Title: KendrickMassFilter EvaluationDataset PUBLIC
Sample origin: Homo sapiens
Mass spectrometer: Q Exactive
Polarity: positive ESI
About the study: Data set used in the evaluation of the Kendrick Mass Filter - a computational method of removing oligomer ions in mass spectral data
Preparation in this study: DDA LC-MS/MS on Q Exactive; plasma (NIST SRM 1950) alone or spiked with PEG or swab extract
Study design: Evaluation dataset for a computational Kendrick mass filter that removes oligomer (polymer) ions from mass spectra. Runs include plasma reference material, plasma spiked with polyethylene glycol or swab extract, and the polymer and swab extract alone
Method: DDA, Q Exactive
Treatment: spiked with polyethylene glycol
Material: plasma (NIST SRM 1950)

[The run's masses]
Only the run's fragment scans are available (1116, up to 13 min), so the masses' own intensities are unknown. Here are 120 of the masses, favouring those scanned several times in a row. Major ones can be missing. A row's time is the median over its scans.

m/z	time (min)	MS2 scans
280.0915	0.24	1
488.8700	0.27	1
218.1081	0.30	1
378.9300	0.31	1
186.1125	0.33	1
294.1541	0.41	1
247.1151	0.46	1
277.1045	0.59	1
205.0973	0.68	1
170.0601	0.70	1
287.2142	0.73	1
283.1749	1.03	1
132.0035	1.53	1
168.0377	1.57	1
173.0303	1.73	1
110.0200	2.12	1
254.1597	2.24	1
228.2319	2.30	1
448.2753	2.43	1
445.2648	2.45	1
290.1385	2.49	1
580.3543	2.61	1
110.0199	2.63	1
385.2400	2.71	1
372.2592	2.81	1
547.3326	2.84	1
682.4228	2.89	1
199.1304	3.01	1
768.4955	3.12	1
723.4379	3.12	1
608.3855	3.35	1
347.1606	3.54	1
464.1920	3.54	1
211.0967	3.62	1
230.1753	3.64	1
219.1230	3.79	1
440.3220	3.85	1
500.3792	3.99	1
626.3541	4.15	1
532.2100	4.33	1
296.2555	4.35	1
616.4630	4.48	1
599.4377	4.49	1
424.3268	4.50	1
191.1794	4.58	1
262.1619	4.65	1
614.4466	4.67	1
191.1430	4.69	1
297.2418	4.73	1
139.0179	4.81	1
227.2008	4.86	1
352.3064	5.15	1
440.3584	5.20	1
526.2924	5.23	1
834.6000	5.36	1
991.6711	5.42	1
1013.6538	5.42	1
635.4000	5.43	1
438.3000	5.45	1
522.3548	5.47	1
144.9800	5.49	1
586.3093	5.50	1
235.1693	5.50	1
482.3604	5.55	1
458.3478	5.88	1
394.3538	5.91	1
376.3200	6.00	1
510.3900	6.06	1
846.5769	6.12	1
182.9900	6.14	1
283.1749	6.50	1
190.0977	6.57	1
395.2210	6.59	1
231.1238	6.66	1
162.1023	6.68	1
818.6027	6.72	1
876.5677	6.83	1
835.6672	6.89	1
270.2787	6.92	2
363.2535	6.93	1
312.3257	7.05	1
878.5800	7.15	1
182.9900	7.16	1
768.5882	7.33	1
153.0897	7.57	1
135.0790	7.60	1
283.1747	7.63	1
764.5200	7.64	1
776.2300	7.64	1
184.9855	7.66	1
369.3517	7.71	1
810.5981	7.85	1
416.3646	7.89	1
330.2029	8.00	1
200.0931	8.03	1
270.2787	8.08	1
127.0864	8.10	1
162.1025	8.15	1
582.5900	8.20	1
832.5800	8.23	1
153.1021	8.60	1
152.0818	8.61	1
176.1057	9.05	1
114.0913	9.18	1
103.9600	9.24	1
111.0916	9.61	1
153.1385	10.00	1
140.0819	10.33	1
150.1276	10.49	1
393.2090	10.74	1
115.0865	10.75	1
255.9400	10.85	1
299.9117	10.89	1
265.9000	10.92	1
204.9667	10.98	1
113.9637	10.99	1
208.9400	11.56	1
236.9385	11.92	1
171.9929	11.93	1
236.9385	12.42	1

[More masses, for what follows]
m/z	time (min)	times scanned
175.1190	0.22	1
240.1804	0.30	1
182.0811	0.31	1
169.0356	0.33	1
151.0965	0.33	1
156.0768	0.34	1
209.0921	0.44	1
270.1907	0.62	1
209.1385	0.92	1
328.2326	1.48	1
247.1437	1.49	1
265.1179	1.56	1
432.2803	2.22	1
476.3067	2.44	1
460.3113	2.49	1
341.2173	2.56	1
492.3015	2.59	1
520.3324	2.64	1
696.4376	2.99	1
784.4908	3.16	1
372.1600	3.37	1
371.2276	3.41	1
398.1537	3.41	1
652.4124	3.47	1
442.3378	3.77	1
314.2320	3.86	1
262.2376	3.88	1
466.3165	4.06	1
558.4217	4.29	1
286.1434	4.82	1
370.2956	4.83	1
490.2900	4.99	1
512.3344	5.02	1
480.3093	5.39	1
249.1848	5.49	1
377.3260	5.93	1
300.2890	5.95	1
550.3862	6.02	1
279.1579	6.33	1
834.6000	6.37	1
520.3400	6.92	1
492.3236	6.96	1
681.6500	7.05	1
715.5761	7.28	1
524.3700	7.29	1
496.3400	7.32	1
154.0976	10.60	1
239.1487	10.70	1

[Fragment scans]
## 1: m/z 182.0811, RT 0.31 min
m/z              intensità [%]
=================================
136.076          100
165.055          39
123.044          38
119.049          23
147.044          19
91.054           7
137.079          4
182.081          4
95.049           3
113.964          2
Tyrosine, C9H11NO3, [M+H]+, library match (level 2). SMILES NC(Cc1ccc(O)cc1)C(=O)O. Belongs to Organic acids and derivatives > Carboxylic acids and derivatives.
Assigned peaks: 182.081: precursor | 165.055: C9H9O3+ (loss of NH3) | 147.044: C9H7O2+ (loss of H2O + NH3) | 136.076: C8H10NO+ (loss of CH2O2) | 123.044: C7H7O2+ (loss of C2H5NO) | 119.049: C8H7O+ (loss of CH5NO2) | 95.049: C6H7O+ (loss of C3H5NO2) | 91.054: C7H7+ (loss of C2H5NO3)

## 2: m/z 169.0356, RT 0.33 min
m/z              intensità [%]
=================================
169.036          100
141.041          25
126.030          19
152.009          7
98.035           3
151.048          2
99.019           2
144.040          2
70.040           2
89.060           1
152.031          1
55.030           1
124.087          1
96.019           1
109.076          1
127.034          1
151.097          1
C5H4N4O3, seen as [M+H]+. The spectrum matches Uric acid, O=c1[nH]c(=O)c2[nH]c(=O)[nH]c2[nH]1 (MSI level 2).
Assigned peaks: 169.036: precursor | 141.041: C4H5N4O2+ (loss of CO) | 126.030: C4H4N3O2+ (loss of HNCO) | 99.019: C3H3N2O2+ (loss of C2H2N2O) | 98.035: C3H4N3O+ (loss of C2HNO2) | 96.019: C3H2N3O+ (loss of C2H3NO2)

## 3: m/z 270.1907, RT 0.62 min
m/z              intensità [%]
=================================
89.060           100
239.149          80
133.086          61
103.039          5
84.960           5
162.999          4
Tentatively 2,5,8,11,14-Pentaoxahexadecan-16-ol, COCCOCCOCCOCCOCCO (C11H24O6, [M+NH4]+). Estimated probability 0.60. Class: Organooxygen compounds.
Structure candidates for C11H24O6 [M+NH4]+, most likely first: 0.60 2,5,8,11,14-Pentaoxahexadecan-16-ol, COCCOCCOCCOCCOCCO | 0.40 other
Assigned peaks: 239.149: C10H23O6+ (loss of CH5N) | 133.086: C6H13O3+ | 103.039: C4H7O3+ | 89.060: C4H9O2+

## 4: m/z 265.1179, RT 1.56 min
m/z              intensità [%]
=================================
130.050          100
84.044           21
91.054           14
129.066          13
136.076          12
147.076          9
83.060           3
[M+H]+ of Phenylacetylglutamine (C13H16N2O4); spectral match. N=C(O)CCC(N=C(O)Cc1ccccc1)C(=O)O. Class: Organic acids and derivatives > Carboxylic acids and derivatives.
Assigned peaks: 147.076: C5H11N2O3+ (loss of C8H6O) | 136.076: C8H10NO+ (loss of C5H7NO3) | 130.050: C5H8NO3+ (loss of C8H9NO) | 129.066: C5H9N2O2+ (loss of C8H8O2) | 91.054: C7H7+ benzyl/tropylium | 84.044: C4H6NO+ (loss of C9H11NO3) | 83.060: C4H7N2+ (loss of C9H10O4)

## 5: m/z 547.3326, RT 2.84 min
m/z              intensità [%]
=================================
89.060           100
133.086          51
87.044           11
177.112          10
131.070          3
Likely dodecaethylene glycol, OCCOCCOCCOCCOCCOCCOCCOCCOCCOCCOCCOCCO (C24H50O13, [M+H]+). Estimated probability 0.84. Class: Organooxygen compounds.
Structure candidates for C24H50O13 [M+H]+, most likely first: 0.84 dodecaethylene glycol, OCCOCCOCCOCCOCCOCCOCCOCCOCCOCCOCCOCCO | 0.16 other
Assigned peaks: 177.112: C8H17O4+ | 133.086: C6H13O3+ | 89.060: C4H9O2+ | 87.044: C4H7O2+

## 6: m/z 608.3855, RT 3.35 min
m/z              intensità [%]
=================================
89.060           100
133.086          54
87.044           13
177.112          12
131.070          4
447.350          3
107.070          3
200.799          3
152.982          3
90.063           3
HO-PEG13-OH, OCCOCCOCCOCCOCCOCCOCCOCCOCCOCCOCCOCCOCCO or a close isomer (C26H54O14, [M+NH4]+). Estimated probability 0.97.
Structure candidates for C26H54O14 [M+NH4]+, most likely first: 0.49 HO-PEG13-OH, OCCOCCOCCOCCOCCOCCOCCOCCOCCOCCOCCOCCOCCO | 0.51 other
Assigned peaks: 177.112: C8H17O4+ | 133.086: C6H13O3+ | 131.070: C6H11O3+ | 89.060: C4H9O2+ | 87.044: C4H7O2+

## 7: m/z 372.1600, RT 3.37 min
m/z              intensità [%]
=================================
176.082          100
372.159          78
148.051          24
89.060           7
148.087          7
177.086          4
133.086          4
C19H22ClN5O, seen as [M+H]+; assigned to Trazodone, O=c1n(CCCN2CCN(c3cccc(Cl)c3)CC2)nc2ccccn12. Estimated probability 0.99. Class: Diazinanes.
Structure candidates for C19H22ClN5O [M+H]+, most likely first: 0.99 Trazodone, O=c1n(CCCN2CCN(c3cccc(Cl)c3)CC2)nc2ccccn12 | 0.01 other
Assigned peaks: 372.159: precursor | 176.082: C9H10N3O+ (loss of C10H13ClN2) | 148.087: C8H10N3+ | 148.051: C7H6N3O+

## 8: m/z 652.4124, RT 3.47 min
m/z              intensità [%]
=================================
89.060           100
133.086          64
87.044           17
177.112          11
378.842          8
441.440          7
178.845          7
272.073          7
Likely HO-PEG14-OH, OCCOCCOCCOCCOCCOCCOCCOCCOCCOCCOCCOCCOCCOCCO or a close isomer (C28H58O15, [M+NH4]+). Estimated probability 0.81. Class: Organooxygen compounds.
Structure candidates for C28H58O15 [M+NH4]+, most likely first: 0.42 HO-PEG14-OH, OCCOCCOCCOCCOCCOCCOCCOCCOCCOCCOCCOCCOCCOCCO | 0.58 other
Assigned peaks: 177.112: C8H17O4+ | 133.086: C6H13O3+ | 89.060: C4H9O2+ | 87.044: C4H7O2+

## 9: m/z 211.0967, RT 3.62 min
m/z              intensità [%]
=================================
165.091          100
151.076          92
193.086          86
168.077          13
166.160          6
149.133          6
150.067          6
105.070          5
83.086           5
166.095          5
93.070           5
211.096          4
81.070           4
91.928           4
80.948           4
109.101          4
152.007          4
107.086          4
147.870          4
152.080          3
[M+H]+ of C11H14O4; a weak lead is 3-(3,5-dimethoxyphenyl)propanoic acid, COc1cc(CCC(=O)O)cc(OC)c1 or something close to it. Estimated probability 0.50. Class: Phenylpropanoic acids.
Structure candidates for C11H14O4 [M+H]+, most likely first: 0.38 3-(3,5-dimethoxyphenyl)propanoic acid, COc1cc(CCC(=O)O)cc(OC)c1 | 0.62 other
Assigned peaks: 211.096: precursor | 193.086: C11H13O3+ (loss of H2O) | 168.077: C9H12O3+• | 165.091: C10H13O2+ (loss of CH2O2) | 151.076: C9H11O2+ (loss of C2H4O2) | 105.070: C8H9+ (loss of C3H6O4) | 93.070: C7H9+ (loss of C4H6O4) | 83.086: C6H11+ (loss of C5H4O4) | 81.070: C6H9+ (loss of C5H6O4)

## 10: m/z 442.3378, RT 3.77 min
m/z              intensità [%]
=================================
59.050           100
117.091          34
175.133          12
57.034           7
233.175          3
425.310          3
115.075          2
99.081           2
Likely PPG (7), CC(O)COC(C)COC(C)COC(C)COC(C)COC(C)COC(C)CO (C21H44O8, [M+NH4]+). Estimated probability 0.86. Class: Organooxygen compounds.
Structure candidates for C21H44O8 [M+NH4]+, most likely first: 0.86 PPG (7), CC(O)COC(C)COC(C)COC(C)COC(C)COC(C)COC(C)CO | 0.03 CC(O)COCC(C)OCC(C)OCC(C)OCC(C)OCC(C)OCC(C)O | 0.11 other
Assigned peaks: 175.133: C9H19O3+ | 117.091: C6H13O2+ | 59.050: C3H7O+ | 57.034: C3H5O+

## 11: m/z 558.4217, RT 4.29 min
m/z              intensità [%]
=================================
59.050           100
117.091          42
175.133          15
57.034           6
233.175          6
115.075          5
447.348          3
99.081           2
C27H56O10, seen as [M+NH4]+; assigned to PPG (9), CC(O)COC(C)COC(C)COC(C)COC(C)COC(C)COC(C)COC(C)COC(C)CO. Estimated probability 0.97.
Structure candidates for C27H56O10 [M+NH4]+, most likely first: 0.97 PPG (9), CC(O)COC(C)COC(C)COC(C)COC(C)COC(C)COC(C)COC(C)COC(C)CO | 0.03 other
Assigned peaks: 233.175: C12H25O4+ | 175.133: C9H19O3+ | 117.091: C6H13O2+ | 115.075: C6H11O2+ | 59.050: C3H7O+ | 57.034: C3H5O+

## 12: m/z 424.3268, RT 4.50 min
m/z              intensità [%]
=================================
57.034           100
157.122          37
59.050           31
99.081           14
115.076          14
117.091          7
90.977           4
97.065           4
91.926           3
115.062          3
Tentatively C=CCOCC(C)OCC(C)OCC(C)OCC(C)OCC(C)OCC(C)O (C21H42O7, [M+NH4]+). Estimated probability 0.61. Class: Organooxygen compounds.
Structure candidates for C21H42O7 [M+NH4]+, most likely first: 0.61 C=CCOCC(C)OCC(C)OCC(C)OCC(C)OCC(C)OCC(C)O | 0.03 C=CCOC(C)COC(C)COC(C)COC(C)COC(C)COC(C)CO (in silico) | 0.36 other
Assigned peaks: 157.122: C9H17O2+ | 117.091: C6H13O2+ | 115.076: C6H11O2+ | 99.081: C6H11O+ | 59.050: C3H7O+ | 57.034: C3H5O+

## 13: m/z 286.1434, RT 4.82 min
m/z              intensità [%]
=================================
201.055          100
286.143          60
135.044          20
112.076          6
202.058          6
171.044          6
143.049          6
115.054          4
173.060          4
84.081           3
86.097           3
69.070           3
Putatively Piperine (C17H19NO3, [M+H]+): O=C(C=CC=Cc1ccc2c(c1)OCO2)N1CCCCC1. (Alkaloids and derivatives).
Assigned peaks: 286.143: precursor | 201.055: C12H9O3+ (loss of C5H11N) | 173.060: C11H9O2+ (loss of C6H11NO) | 171.044: C11H7O2+ (loss of C6H13NO) | 143.049: C10H7O+ (loss of C7H13NO2) | 135.044: C8H7O2+ (loss of C9H13NO) | 115.054: C9H7+ (loss of C8H13NO3) | 112.076: C6H10NO+ (loss of C11H10O2) | 86.097: C5H12N+ | 84.081: C5H10N+ tetrahydropyridinium (piperidine type)

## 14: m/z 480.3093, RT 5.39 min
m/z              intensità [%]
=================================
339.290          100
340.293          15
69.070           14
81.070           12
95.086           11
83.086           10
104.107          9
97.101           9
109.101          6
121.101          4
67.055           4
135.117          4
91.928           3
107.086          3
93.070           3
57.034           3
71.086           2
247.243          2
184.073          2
lysophosphatidylethanolamine; LPE 18:1; C23H46NO7P; [M+H]+.
Assigned peaks: 339.290: C21H39O3+ (loss of C2H8NO4P) | 109.101: C8H13+ | 97.101: C7H13+ | 95.086: C7H11+ | 83.086: C6H11+ | 81.070: C6H9+ | 69.070: C5H9+

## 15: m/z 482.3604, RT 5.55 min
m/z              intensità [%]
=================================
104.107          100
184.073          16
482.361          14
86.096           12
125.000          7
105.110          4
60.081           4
Lipid LPC O-16:0 (C24H52NO6P, [M+H]+), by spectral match.
Assigned peaks: 482.361: precursor | 184.073: C5H15NO4P+ | 125.000: C2H6O4P+ | 104.107: C5H14NO+ | 86.096: C5H12N+ | 60.081: C3H10N+

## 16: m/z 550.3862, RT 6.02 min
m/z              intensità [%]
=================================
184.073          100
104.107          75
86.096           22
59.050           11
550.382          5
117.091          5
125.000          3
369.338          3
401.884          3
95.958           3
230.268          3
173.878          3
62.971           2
Lipid: LPC 20:1 (C28H56NO7P, [M+H]+).
Assigned peaks: 550.382: precursor | 184.073: C5H15NO4P+ | 117.091: C6H13O2+ | 104.107: C5H14NO+ | 86.096: C5H12N+ | 59.050: C3H7O+

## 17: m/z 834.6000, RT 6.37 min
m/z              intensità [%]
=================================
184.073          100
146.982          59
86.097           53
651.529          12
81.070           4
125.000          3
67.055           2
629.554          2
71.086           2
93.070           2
Lipid PC 40:6 (C48H84NO8P, [M+H]+); chains and positions are not fixed. Estimated probability 0.95.
Assigned peaks: 184.073: C5H15NO4P+ | 86.097: C5H12N+ | 81.070: C6H9+

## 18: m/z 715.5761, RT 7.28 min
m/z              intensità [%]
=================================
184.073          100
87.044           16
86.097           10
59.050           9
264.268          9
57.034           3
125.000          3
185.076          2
Level 3: SM 35:2;O2 | C40H79N2O6P | [M+H]+.
Assigned peaks: 264.268: C18H34N+ | 184.073: C5H15NO4P+ | 87.044: C4H7O2+ | 86.097: C5H12N+ | 59.050: C3H7O+

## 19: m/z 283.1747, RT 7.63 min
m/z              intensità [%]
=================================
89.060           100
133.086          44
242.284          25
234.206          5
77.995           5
Likely Hexaethylene glycol, OCCOCCOCCOCCOCCOCCO (C12H26O7, [M+H]+). Estimated probability 0.86. Class: Organooxygen compounds.
Structure candidates for C12H26O7 [M+H]+, most likely first: 0.86 Hexaethylene glycol, OCCOCCOCCOCCOCCOCCO | 0.14 other
Assigned peaks: 133.086: C6H13O3+ (loss of C6H14O4) | 89.060: C4H9O2+ (loss of C8H18O5)

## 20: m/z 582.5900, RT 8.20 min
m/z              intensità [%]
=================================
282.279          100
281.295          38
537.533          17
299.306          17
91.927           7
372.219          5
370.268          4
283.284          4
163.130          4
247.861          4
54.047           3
[M+NH4]+ of C36H72N2O2; a weak lead is N-[2-(hexadecanoylamino)ethyl]octadecanamide, CCCCCCCCCCCCCCCCCC(=O)NCCNC(=O)CCCCCCCCCCCCCCC or something close to it. Estimated probability 0.63.
Assigned peaks: 299.306: C18H39N2O+ | 282.279: C18H36NO+ | 281.295: C18H37N2+

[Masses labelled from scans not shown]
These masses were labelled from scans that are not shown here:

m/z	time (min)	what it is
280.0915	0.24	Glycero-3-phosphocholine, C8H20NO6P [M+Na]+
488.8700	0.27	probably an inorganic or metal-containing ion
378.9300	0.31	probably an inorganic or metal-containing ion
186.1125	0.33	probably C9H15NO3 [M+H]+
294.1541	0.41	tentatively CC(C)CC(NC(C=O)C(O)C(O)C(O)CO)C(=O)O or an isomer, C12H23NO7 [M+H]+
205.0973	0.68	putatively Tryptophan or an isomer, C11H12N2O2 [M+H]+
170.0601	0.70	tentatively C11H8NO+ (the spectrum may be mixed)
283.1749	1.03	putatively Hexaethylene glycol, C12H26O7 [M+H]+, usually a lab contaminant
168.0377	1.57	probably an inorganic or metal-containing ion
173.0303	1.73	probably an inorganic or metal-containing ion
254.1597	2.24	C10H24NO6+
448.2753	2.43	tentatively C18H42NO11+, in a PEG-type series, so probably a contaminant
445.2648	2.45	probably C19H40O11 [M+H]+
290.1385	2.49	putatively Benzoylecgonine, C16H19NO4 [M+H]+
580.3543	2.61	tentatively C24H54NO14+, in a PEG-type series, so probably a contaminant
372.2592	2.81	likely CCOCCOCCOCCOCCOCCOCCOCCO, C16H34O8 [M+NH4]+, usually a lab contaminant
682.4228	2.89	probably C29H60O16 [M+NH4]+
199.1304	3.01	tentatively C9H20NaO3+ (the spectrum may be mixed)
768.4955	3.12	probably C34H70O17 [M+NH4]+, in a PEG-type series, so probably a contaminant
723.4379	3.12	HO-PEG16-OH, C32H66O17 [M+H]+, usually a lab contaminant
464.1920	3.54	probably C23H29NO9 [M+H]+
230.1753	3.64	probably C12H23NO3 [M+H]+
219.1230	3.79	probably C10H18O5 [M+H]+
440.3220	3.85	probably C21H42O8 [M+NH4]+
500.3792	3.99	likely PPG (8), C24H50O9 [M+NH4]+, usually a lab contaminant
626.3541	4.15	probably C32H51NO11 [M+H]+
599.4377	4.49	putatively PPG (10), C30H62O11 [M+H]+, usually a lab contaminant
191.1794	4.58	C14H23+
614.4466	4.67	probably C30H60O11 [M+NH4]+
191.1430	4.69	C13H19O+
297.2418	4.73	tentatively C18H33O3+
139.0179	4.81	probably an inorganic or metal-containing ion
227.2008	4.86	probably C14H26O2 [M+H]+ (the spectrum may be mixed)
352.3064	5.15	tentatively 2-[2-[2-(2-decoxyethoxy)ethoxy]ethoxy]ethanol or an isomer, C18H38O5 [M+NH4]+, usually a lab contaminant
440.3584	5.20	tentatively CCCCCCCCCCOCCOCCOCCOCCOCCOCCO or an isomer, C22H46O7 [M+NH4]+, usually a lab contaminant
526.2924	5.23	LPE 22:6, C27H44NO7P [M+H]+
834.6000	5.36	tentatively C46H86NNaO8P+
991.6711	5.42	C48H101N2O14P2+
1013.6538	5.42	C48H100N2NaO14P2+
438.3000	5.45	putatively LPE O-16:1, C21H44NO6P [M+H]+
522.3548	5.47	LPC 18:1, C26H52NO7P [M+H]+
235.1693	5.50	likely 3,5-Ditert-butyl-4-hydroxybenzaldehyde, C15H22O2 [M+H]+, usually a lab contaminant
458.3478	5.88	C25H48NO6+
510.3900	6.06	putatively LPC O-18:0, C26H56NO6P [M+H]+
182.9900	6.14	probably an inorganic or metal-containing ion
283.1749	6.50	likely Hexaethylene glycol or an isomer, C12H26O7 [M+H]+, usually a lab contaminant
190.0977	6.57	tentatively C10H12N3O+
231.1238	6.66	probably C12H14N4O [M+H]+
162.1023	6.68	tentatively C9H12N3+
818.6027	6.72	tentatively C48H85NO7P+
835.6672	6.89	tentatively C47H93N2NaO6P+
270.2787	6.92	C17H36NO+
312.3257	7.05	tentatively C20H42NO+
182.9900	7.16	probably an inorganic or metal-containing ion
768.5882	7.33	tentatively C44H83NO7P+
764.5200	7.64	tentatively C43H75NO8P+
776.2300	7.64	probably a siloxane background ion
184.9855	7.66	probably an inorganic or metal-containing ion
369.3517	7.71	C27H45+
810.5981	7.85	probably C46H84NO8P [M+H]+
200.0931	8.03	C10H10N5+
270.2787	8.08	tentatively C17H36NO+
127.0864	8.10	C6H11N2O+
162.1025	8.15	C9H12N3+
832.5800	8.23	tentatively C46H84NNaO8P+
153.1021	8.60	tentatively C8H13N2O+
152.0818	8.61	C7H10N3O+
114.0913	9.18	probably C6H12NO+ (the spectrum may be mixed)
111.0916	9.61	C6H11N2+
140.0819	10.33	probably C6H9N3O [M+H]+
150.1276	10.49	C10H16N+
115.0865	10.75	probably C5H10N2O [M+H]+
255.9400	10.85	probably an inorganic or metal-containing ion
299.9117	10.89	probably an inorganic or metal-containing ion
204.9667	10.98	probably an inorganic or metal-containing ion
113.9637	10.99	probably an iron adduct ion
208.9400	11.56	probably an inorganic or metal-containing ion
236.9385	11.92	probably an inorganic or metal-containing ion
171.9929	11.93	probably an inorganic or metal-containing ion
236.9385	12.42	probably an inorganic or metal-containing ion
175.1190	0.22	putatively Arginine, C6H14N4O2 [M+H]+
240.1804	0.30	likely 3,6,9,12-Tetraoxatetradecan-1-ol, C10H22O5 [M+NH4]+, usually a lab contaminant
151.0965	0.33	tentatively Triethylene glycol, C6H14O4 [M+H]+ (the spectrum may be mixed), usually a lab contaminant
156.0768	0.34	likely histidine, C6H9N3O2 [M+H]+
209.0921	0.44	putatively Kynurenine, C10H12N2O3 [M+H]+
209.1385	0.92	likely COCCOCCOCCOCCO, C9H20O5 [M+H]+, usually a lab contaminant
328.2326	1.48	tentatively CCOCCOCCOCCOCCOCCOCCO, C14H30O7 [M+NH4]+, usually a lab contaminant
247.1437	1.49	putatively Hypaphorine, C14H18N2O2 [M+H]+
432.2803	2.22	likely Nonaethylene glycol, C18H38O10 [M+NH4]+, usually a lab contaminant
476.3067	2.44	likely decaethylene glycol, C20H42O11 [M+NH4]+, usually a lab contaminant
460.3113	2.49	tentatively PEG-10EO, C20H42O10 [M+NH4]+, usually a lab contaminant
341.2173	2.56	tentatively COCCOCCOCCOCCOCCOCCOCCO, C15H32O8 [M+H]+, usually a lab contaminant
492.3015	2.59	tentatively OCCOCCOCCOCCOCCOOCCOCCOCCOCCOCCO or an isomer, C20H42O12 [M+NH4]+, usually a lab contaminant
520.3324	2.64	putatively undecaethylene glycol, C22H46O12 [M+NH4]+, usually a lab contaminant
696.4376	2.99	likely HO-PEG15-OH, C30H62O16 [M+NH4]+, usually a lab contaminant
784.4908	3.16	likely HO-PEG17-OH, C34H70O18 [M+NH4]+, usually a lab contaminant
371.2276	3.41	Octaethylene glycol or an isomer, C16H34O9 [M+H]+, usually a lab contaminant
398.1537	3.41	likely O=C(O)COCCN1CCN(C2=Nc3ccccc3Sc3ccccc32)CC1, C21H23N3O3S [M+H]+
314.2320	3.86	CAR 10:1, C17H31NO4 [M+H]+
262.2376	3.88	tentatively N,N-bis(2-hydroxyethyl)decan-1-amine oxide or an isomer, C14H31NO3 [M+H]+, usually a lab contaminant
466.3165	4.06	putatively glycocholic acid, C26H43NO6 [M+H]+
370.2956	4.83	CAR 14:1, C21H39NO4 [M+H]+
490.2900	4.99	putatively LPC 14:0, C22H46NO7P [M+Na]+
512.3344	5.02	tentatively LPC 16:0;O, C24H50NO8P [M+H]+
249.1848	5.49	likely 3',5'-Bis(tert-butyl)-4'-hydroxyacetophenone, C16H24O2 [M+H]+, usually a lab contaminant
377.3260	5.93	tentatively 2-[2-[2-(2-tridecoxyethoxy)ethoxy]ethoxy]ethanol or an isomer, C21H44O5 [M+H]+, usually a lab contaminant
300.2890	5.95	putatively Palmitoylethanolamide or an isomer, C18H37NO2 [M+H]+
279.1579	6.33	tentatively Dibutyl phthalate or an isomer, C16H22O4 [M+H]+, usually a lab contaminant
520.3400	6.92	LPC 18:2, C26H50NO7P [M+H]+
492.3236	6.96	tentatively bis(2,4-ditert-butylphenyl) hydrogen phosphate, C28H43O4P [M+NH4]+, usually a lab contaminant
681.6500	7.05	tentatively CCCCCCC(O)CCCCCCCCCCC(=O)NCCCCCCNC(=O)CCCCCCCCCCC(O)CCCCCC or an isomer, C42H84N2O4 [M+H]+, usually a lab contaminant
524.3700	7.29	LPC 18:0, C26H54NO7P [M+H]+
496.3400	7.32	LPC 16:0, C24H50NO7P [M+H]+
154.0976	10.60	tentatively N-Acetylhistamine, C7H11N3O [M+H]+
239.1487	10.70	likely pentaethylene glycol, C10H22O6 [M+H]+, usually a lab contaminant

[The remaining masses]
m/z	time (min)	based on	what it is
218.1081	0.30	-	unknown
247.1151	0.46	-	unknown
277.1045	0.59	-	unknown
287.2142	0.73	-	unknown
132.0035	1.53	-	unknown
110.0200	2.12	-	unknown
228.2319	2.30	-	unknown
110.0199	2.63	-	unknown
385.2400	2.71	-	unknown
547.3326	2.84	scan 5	likely dodecaethylene glycol, C24H50O13 [M+H]+, usually a lab contaminant
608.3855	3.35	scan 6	HO-PEG13-OH or an isomer, C26H54O14 [M+NH4]+, usually a lab contaminant
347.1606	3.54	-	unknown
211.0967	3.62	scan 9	tentatively 3-(3,5-dimethoxyphenyl)propanoic acid or an isomer, C11H14O4 [M+H]+
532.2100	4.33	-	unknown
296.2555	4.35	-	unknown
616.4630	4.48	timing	probably [M+NH4]+ of the molecule that gives 599.4377 (putatively PPG (10)), usually a lab contaminant
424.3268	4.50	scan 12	tentatively C=CCOCC(C)OCC(C)OCC(C)OCC(C)OCC(C)OCC(C)O, C21H42O7 [M+NH4]+, usually a lab contaminant
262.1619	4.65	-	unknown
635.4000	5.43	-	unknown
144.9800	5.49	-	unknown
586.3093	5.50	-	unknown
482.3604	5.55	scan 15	putatively LPC O-16:0, C24H52NO6P [M+H]+
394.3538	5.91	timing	probably [M+NH4]+ of the molecule that gives 377.3260 (C21H44O5), usually a lab contaminant
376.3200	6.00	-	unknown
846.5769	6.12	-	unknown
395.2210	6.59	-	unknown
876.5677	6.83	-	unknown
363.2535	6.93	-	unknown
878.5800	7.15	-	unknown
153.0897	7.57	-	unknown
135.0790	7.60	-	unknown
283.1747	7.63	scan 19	likely Hexaethylene glycol, C12H26O7 [M+H]+, usually a lab contaminant
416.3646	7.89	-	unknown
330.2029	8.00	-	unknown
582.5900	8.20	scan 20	tentatively N-[2-(hexadecanoylamino)ethyl]octadecanamide or an isomer, C36H72N2O2 [M+NH4]+, usually a lab contaminant
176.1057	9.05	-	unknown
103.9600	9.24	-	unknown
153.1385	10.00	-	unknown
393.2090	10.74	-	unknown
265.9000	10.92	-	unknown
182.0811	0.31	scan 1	putatively Tyrosine, C9H11NO3 [M+H]+
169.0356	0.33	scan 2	putatively Uric acid, C5H4N4O3 [M+H]+
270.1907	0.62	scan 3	tentatively 2,5,8,11,14-Pentaoxahexadecan-16-ol, C11H24O6 [M+NH4]+, usually a lab contaminant
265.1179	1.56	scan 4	putatively Phenylacetylglutamine, C13H16N2O4 [M+H]+
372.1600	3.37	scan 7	Trazodone, C19H22ClN5O [M+H]+
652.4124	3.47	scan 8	likely HO-PEG14-OH or an isomer, C28H58O15 [M+NH4]+, usually a lab contaminant
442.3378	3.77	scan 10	likely PPG (7), C21H44O8 [M+NH4]+, usually a lab contaminant
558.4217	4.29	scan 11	PPG (9), C27H56O10 [M+NH4]+, usually a lab contaminant
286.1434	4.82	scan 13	putatively Piperine, C17H19NO3 [M+H]+
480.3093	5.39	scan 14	LPE 18:1, C23H46NO7P [M+H]+
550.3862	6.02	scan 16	LPC 20:1, C28H56NO7P [M+H]+
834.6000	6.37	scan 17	PC 40:6, C48H84NO8P [M+H]+
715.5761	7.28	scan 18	SM 35:2;O2, C40H79N2O6P [M+H]+

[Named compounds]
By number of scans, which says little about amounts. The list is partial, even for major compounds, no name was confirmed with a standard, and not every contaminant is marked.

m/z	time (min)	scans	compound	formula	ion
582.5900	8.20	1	tentatively N-[2-(hexadecanoylamino)ethyl]octadecanamide or an isomer, usually a lab contaminant	C36H72N2O2	[M+NH4]+
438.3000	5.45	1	putatively LPE O-16:1	C21H44NO6P	[M+H]+
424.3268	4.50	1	tentatively C=CCOCC(C)OCC(C)OCC(C)OCC(C)OCC(C)OCC(C)O, usually a lab contaminant	C21H42O7	[M+NH4]+
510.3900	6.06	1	putatively LPC O-18:0	C26H56NO6P	[M+H]+
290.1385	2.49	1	putatively Benzoylecgonine	C16H19NO4	[M+H]+
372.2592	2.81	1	likely CCOCCOCCOCCOCCOCCOCCOCCO, usually a lab contaminant	C16H34O8	[M+NH4]+
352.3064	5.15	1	tentatively 2-[2-[2-(2-decoxyethoxy)ethoxy]ethoxy]ethanol or an isomer, usually a lab contaminant	C18H38O5	[M+NH4]+
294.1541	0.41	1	tentatively CC(C)CC(NC(C=O)C(O)C(O)C(O)CO)C(=O)O or an isomer	C12H23NO7	[M+H]+
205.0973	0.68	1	putatively Tryptophan or an isomer	C11H12N2O2	[M+H]+
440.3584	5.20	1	tentatively CCCCCCCCCCOCCOCCOCCOCCOCCOCCO or an isomer, usually a lab contaminant	C22H46O7	[M+NH4]+
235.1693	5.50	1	likely 3,5-Ditert-butyl-4-hydroxybenzaldehyde, usually a lab contaminant	C15H22O2	[M+H]+
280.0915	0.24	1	Glycero-3-phosphocholine	C8H20NO6P	[M+Na]+
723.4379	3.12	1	HO-PEG16-OH, usually a lab contaminant	C32H66O17	[M+H]+
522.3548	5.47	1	LPC 18:1	C26H52NO7P	[M+H]+
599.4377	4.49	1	putatively PPG (10), usually a lab contaminant	C30H62O11	[M+H]+
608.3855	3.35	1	HO-PEG13-OH or an isomer, usually a lab contaminant	C26H54O14	[M+NH4]+
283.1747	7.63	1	likely Hexaethylene glycol, usually a lab contaminant	C12H26O7	[M+H]+
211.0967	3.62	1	tentatively 3-(3,5-dimethoxyphenyl)propanoic acid or an isomer	C11H14O4	[M+H]+
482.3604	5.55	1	putatively LPC O-16:0	C24H52NO6P	[M+H]+
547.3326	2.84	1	likely dodecaethylene glycol, usually a lab contaminant	C24H50O13	[M+H]+
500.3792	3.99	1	likely PPG (8), usually a lab contaminant	C24H50O9	[M+NH4]+
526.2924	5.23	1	LPE 22:6	C27H44NO7P	[M+H]+
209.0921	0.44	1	putatively Kynurenine	C10H12N2O3	[M+H]+
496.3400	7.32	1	LPC 16:0	C24H50NO7P	[M+H]+
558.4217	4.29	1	PPG (9), usually a lab contaminant	C27H56O10	[M+NH4]+
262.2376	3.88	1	tentatively N,N-bis(2-hydroxyethyl)decan-1-amine oxide or an isomer, usually a lab contaminant	C14H31NO3	[M+H]+
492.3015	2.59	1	tentatively OCCOCCOCCOCCOCCOOCCOCCOCCOCCOCCO or an isomer, usually a lab contaminant	C20H42O12	[M+NH4]+
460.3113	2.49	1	tentatively PEG-10EO, usually a lab contaminant	C20H42O10	[M+NH4]+
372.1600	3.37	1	Trazodone	C19H22ClN5O	[M+H]+
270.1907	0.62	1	tentatively 2,5,8,11,14-Pentaoxahexadecan-16-ol, usually a lab contaminant	C11H24O6	[M+NH4]+
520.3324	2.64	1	putatively undecaethylene glycol, usually a lab contaminant	C22H46O12	[M+NH4]+
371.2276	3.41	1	Octaethylene glycol or an isomer, usually a lab contaminant	C16H34O9	[M+H]+
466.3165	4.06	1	putatively glycocholic acid	C26H43NO6	[M+H]+
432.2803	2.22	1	likely Nonaethylene glycol, usually a lab contaminant	C18H38O10	[M+NH4]+
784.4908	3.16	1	likely HO-PEG17-OH, usually a lab contaminant	C34H70O18	[M+NH4]+
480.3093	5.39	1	LPE 18:1	C23H46NO7P	[M+H]+
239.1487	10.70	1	likely pentaethylene glycol, usually a lab contaminant	C10H22O6	[M+H]+
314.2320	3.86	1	CAR 10:1	C17H31NO4	[M+H]+
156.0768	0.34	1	likely histidine	C6H9N3O2	[M+H]+
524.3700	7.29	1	LPC 18:0	C26H54NO7P	[M+H]+
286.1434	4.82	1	putatively Piperine	C17H19NO3	[M+H]+
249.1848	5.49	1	likely 3',5'-Bis(tert-butyl)-4'-hydroxyacetophenone, usually a lab contaminant	C16H24O2	[M+H]+
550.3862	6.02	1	LPC 20:1	C28H56NO7P	[M+H]+
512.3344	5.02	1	tentatively LPC 16:0;O	C24H50NO8P	[M+H]+
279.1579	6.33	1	tentatively Dibutyl phthalate or an isomer, usually a lab contaminant	C16H22O4	[M+H]+
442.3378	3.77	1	likely PPG (7), usually a lab contaminant	C21H44O8	[M+NH4]+
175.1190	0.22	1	putatively Arginine	C6H14N4O2	[M+H]+
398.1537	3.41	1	likely O=C(O)COCCN1CCN(C2=Nc3ccccc3Sc3ccccc32)CC1	C21H23N3O3S	[M+H]+
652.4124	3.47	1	likely HO-PEG14-OH or an isomer, usually a lab contaminant	C28H58O15	[M+NH4]+
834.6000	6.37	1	PC 40:6	C48H84NO8P	[M+H]+
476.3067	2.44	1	likely decaethylene glycol, usually a lab contaminant	C20H42O11	[M+NH4]+
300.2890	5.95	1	putatively Palmitoylethanolamide or an isomer	C18H37NO2	[M+H]+
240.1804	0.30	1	likely 3,6,9,12-Tetraoxatetradecan-1-ol, usually a lab contaminant	C10H22O5	[M+NH4]+
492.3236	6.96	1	tentatively bis(2,4-ditert-butylphenyl) hydrogen phosphate, usually a lab contaminant	C28H43O4P	[M+NH4]+
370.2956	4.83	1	CAR 14:1	C21H39NO4	[M+H]+
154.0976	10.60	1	tentatively N-Acetylhistamine	C7H11N3O	[M+H]+
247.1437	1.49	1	putatively Hypaphorine	C14H18N2O2	[M+H]+
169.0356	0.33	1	putatively Uric acid	C5H4N4O3	[M+H]+
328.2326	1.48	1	tentatively CCOCCOCCOCCOCCOCCOCCO, usually a lab contaminant	C14H30O7	[M+NH4]+
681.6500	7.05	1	tentatively CCCCCCC(O)CCCCCCCCCCC(=O)NCCCCCCNC(=O)CCCCCCCCCCC(O)CCCCCC or an isomer, usually a lab contaminant	C42H84N2O4	[M+H]+
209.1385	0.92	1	likely COCCOCCOCCOCCO, usually a lab contaminant	C9H20O5	[M+H]+
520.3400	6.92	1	LPC 18:2	C26H50NO7P	[M+H]+
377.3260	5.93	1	tentatively 2-[2-[2-(2-tridecoxyethoxy)ethoxy]ethoxy]ethanol or an isomer, usually a lab contaminant	C21H44O5	[M+H]+
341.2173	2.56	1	tentatively COCCOCCOCCOCCOCCOCCOCCO, usually a lab contaminant	C15H32O8	[M+H]+
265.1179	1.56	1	putatively Phenylacetylglutamine	C13H16N2O4	[M+H]+
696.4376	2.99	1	likely HO-PEG15-OH, usually a lab contaminant	C30H62O16	[M+NH4]+
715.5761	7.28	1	SM 35:2;O2	C40H79N2O6P	[M+H]+
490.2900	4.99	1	putatively LPC 14:0	C22H46NO7P	[M+Na]+
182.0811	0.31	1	putatively Tyrosine	C9H11NO3	[M+H]+
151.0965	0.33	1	tentatively Triethylene glycol (the spectrum may be mixed), usually a lab contaminant	C6H14O4	[M+H]+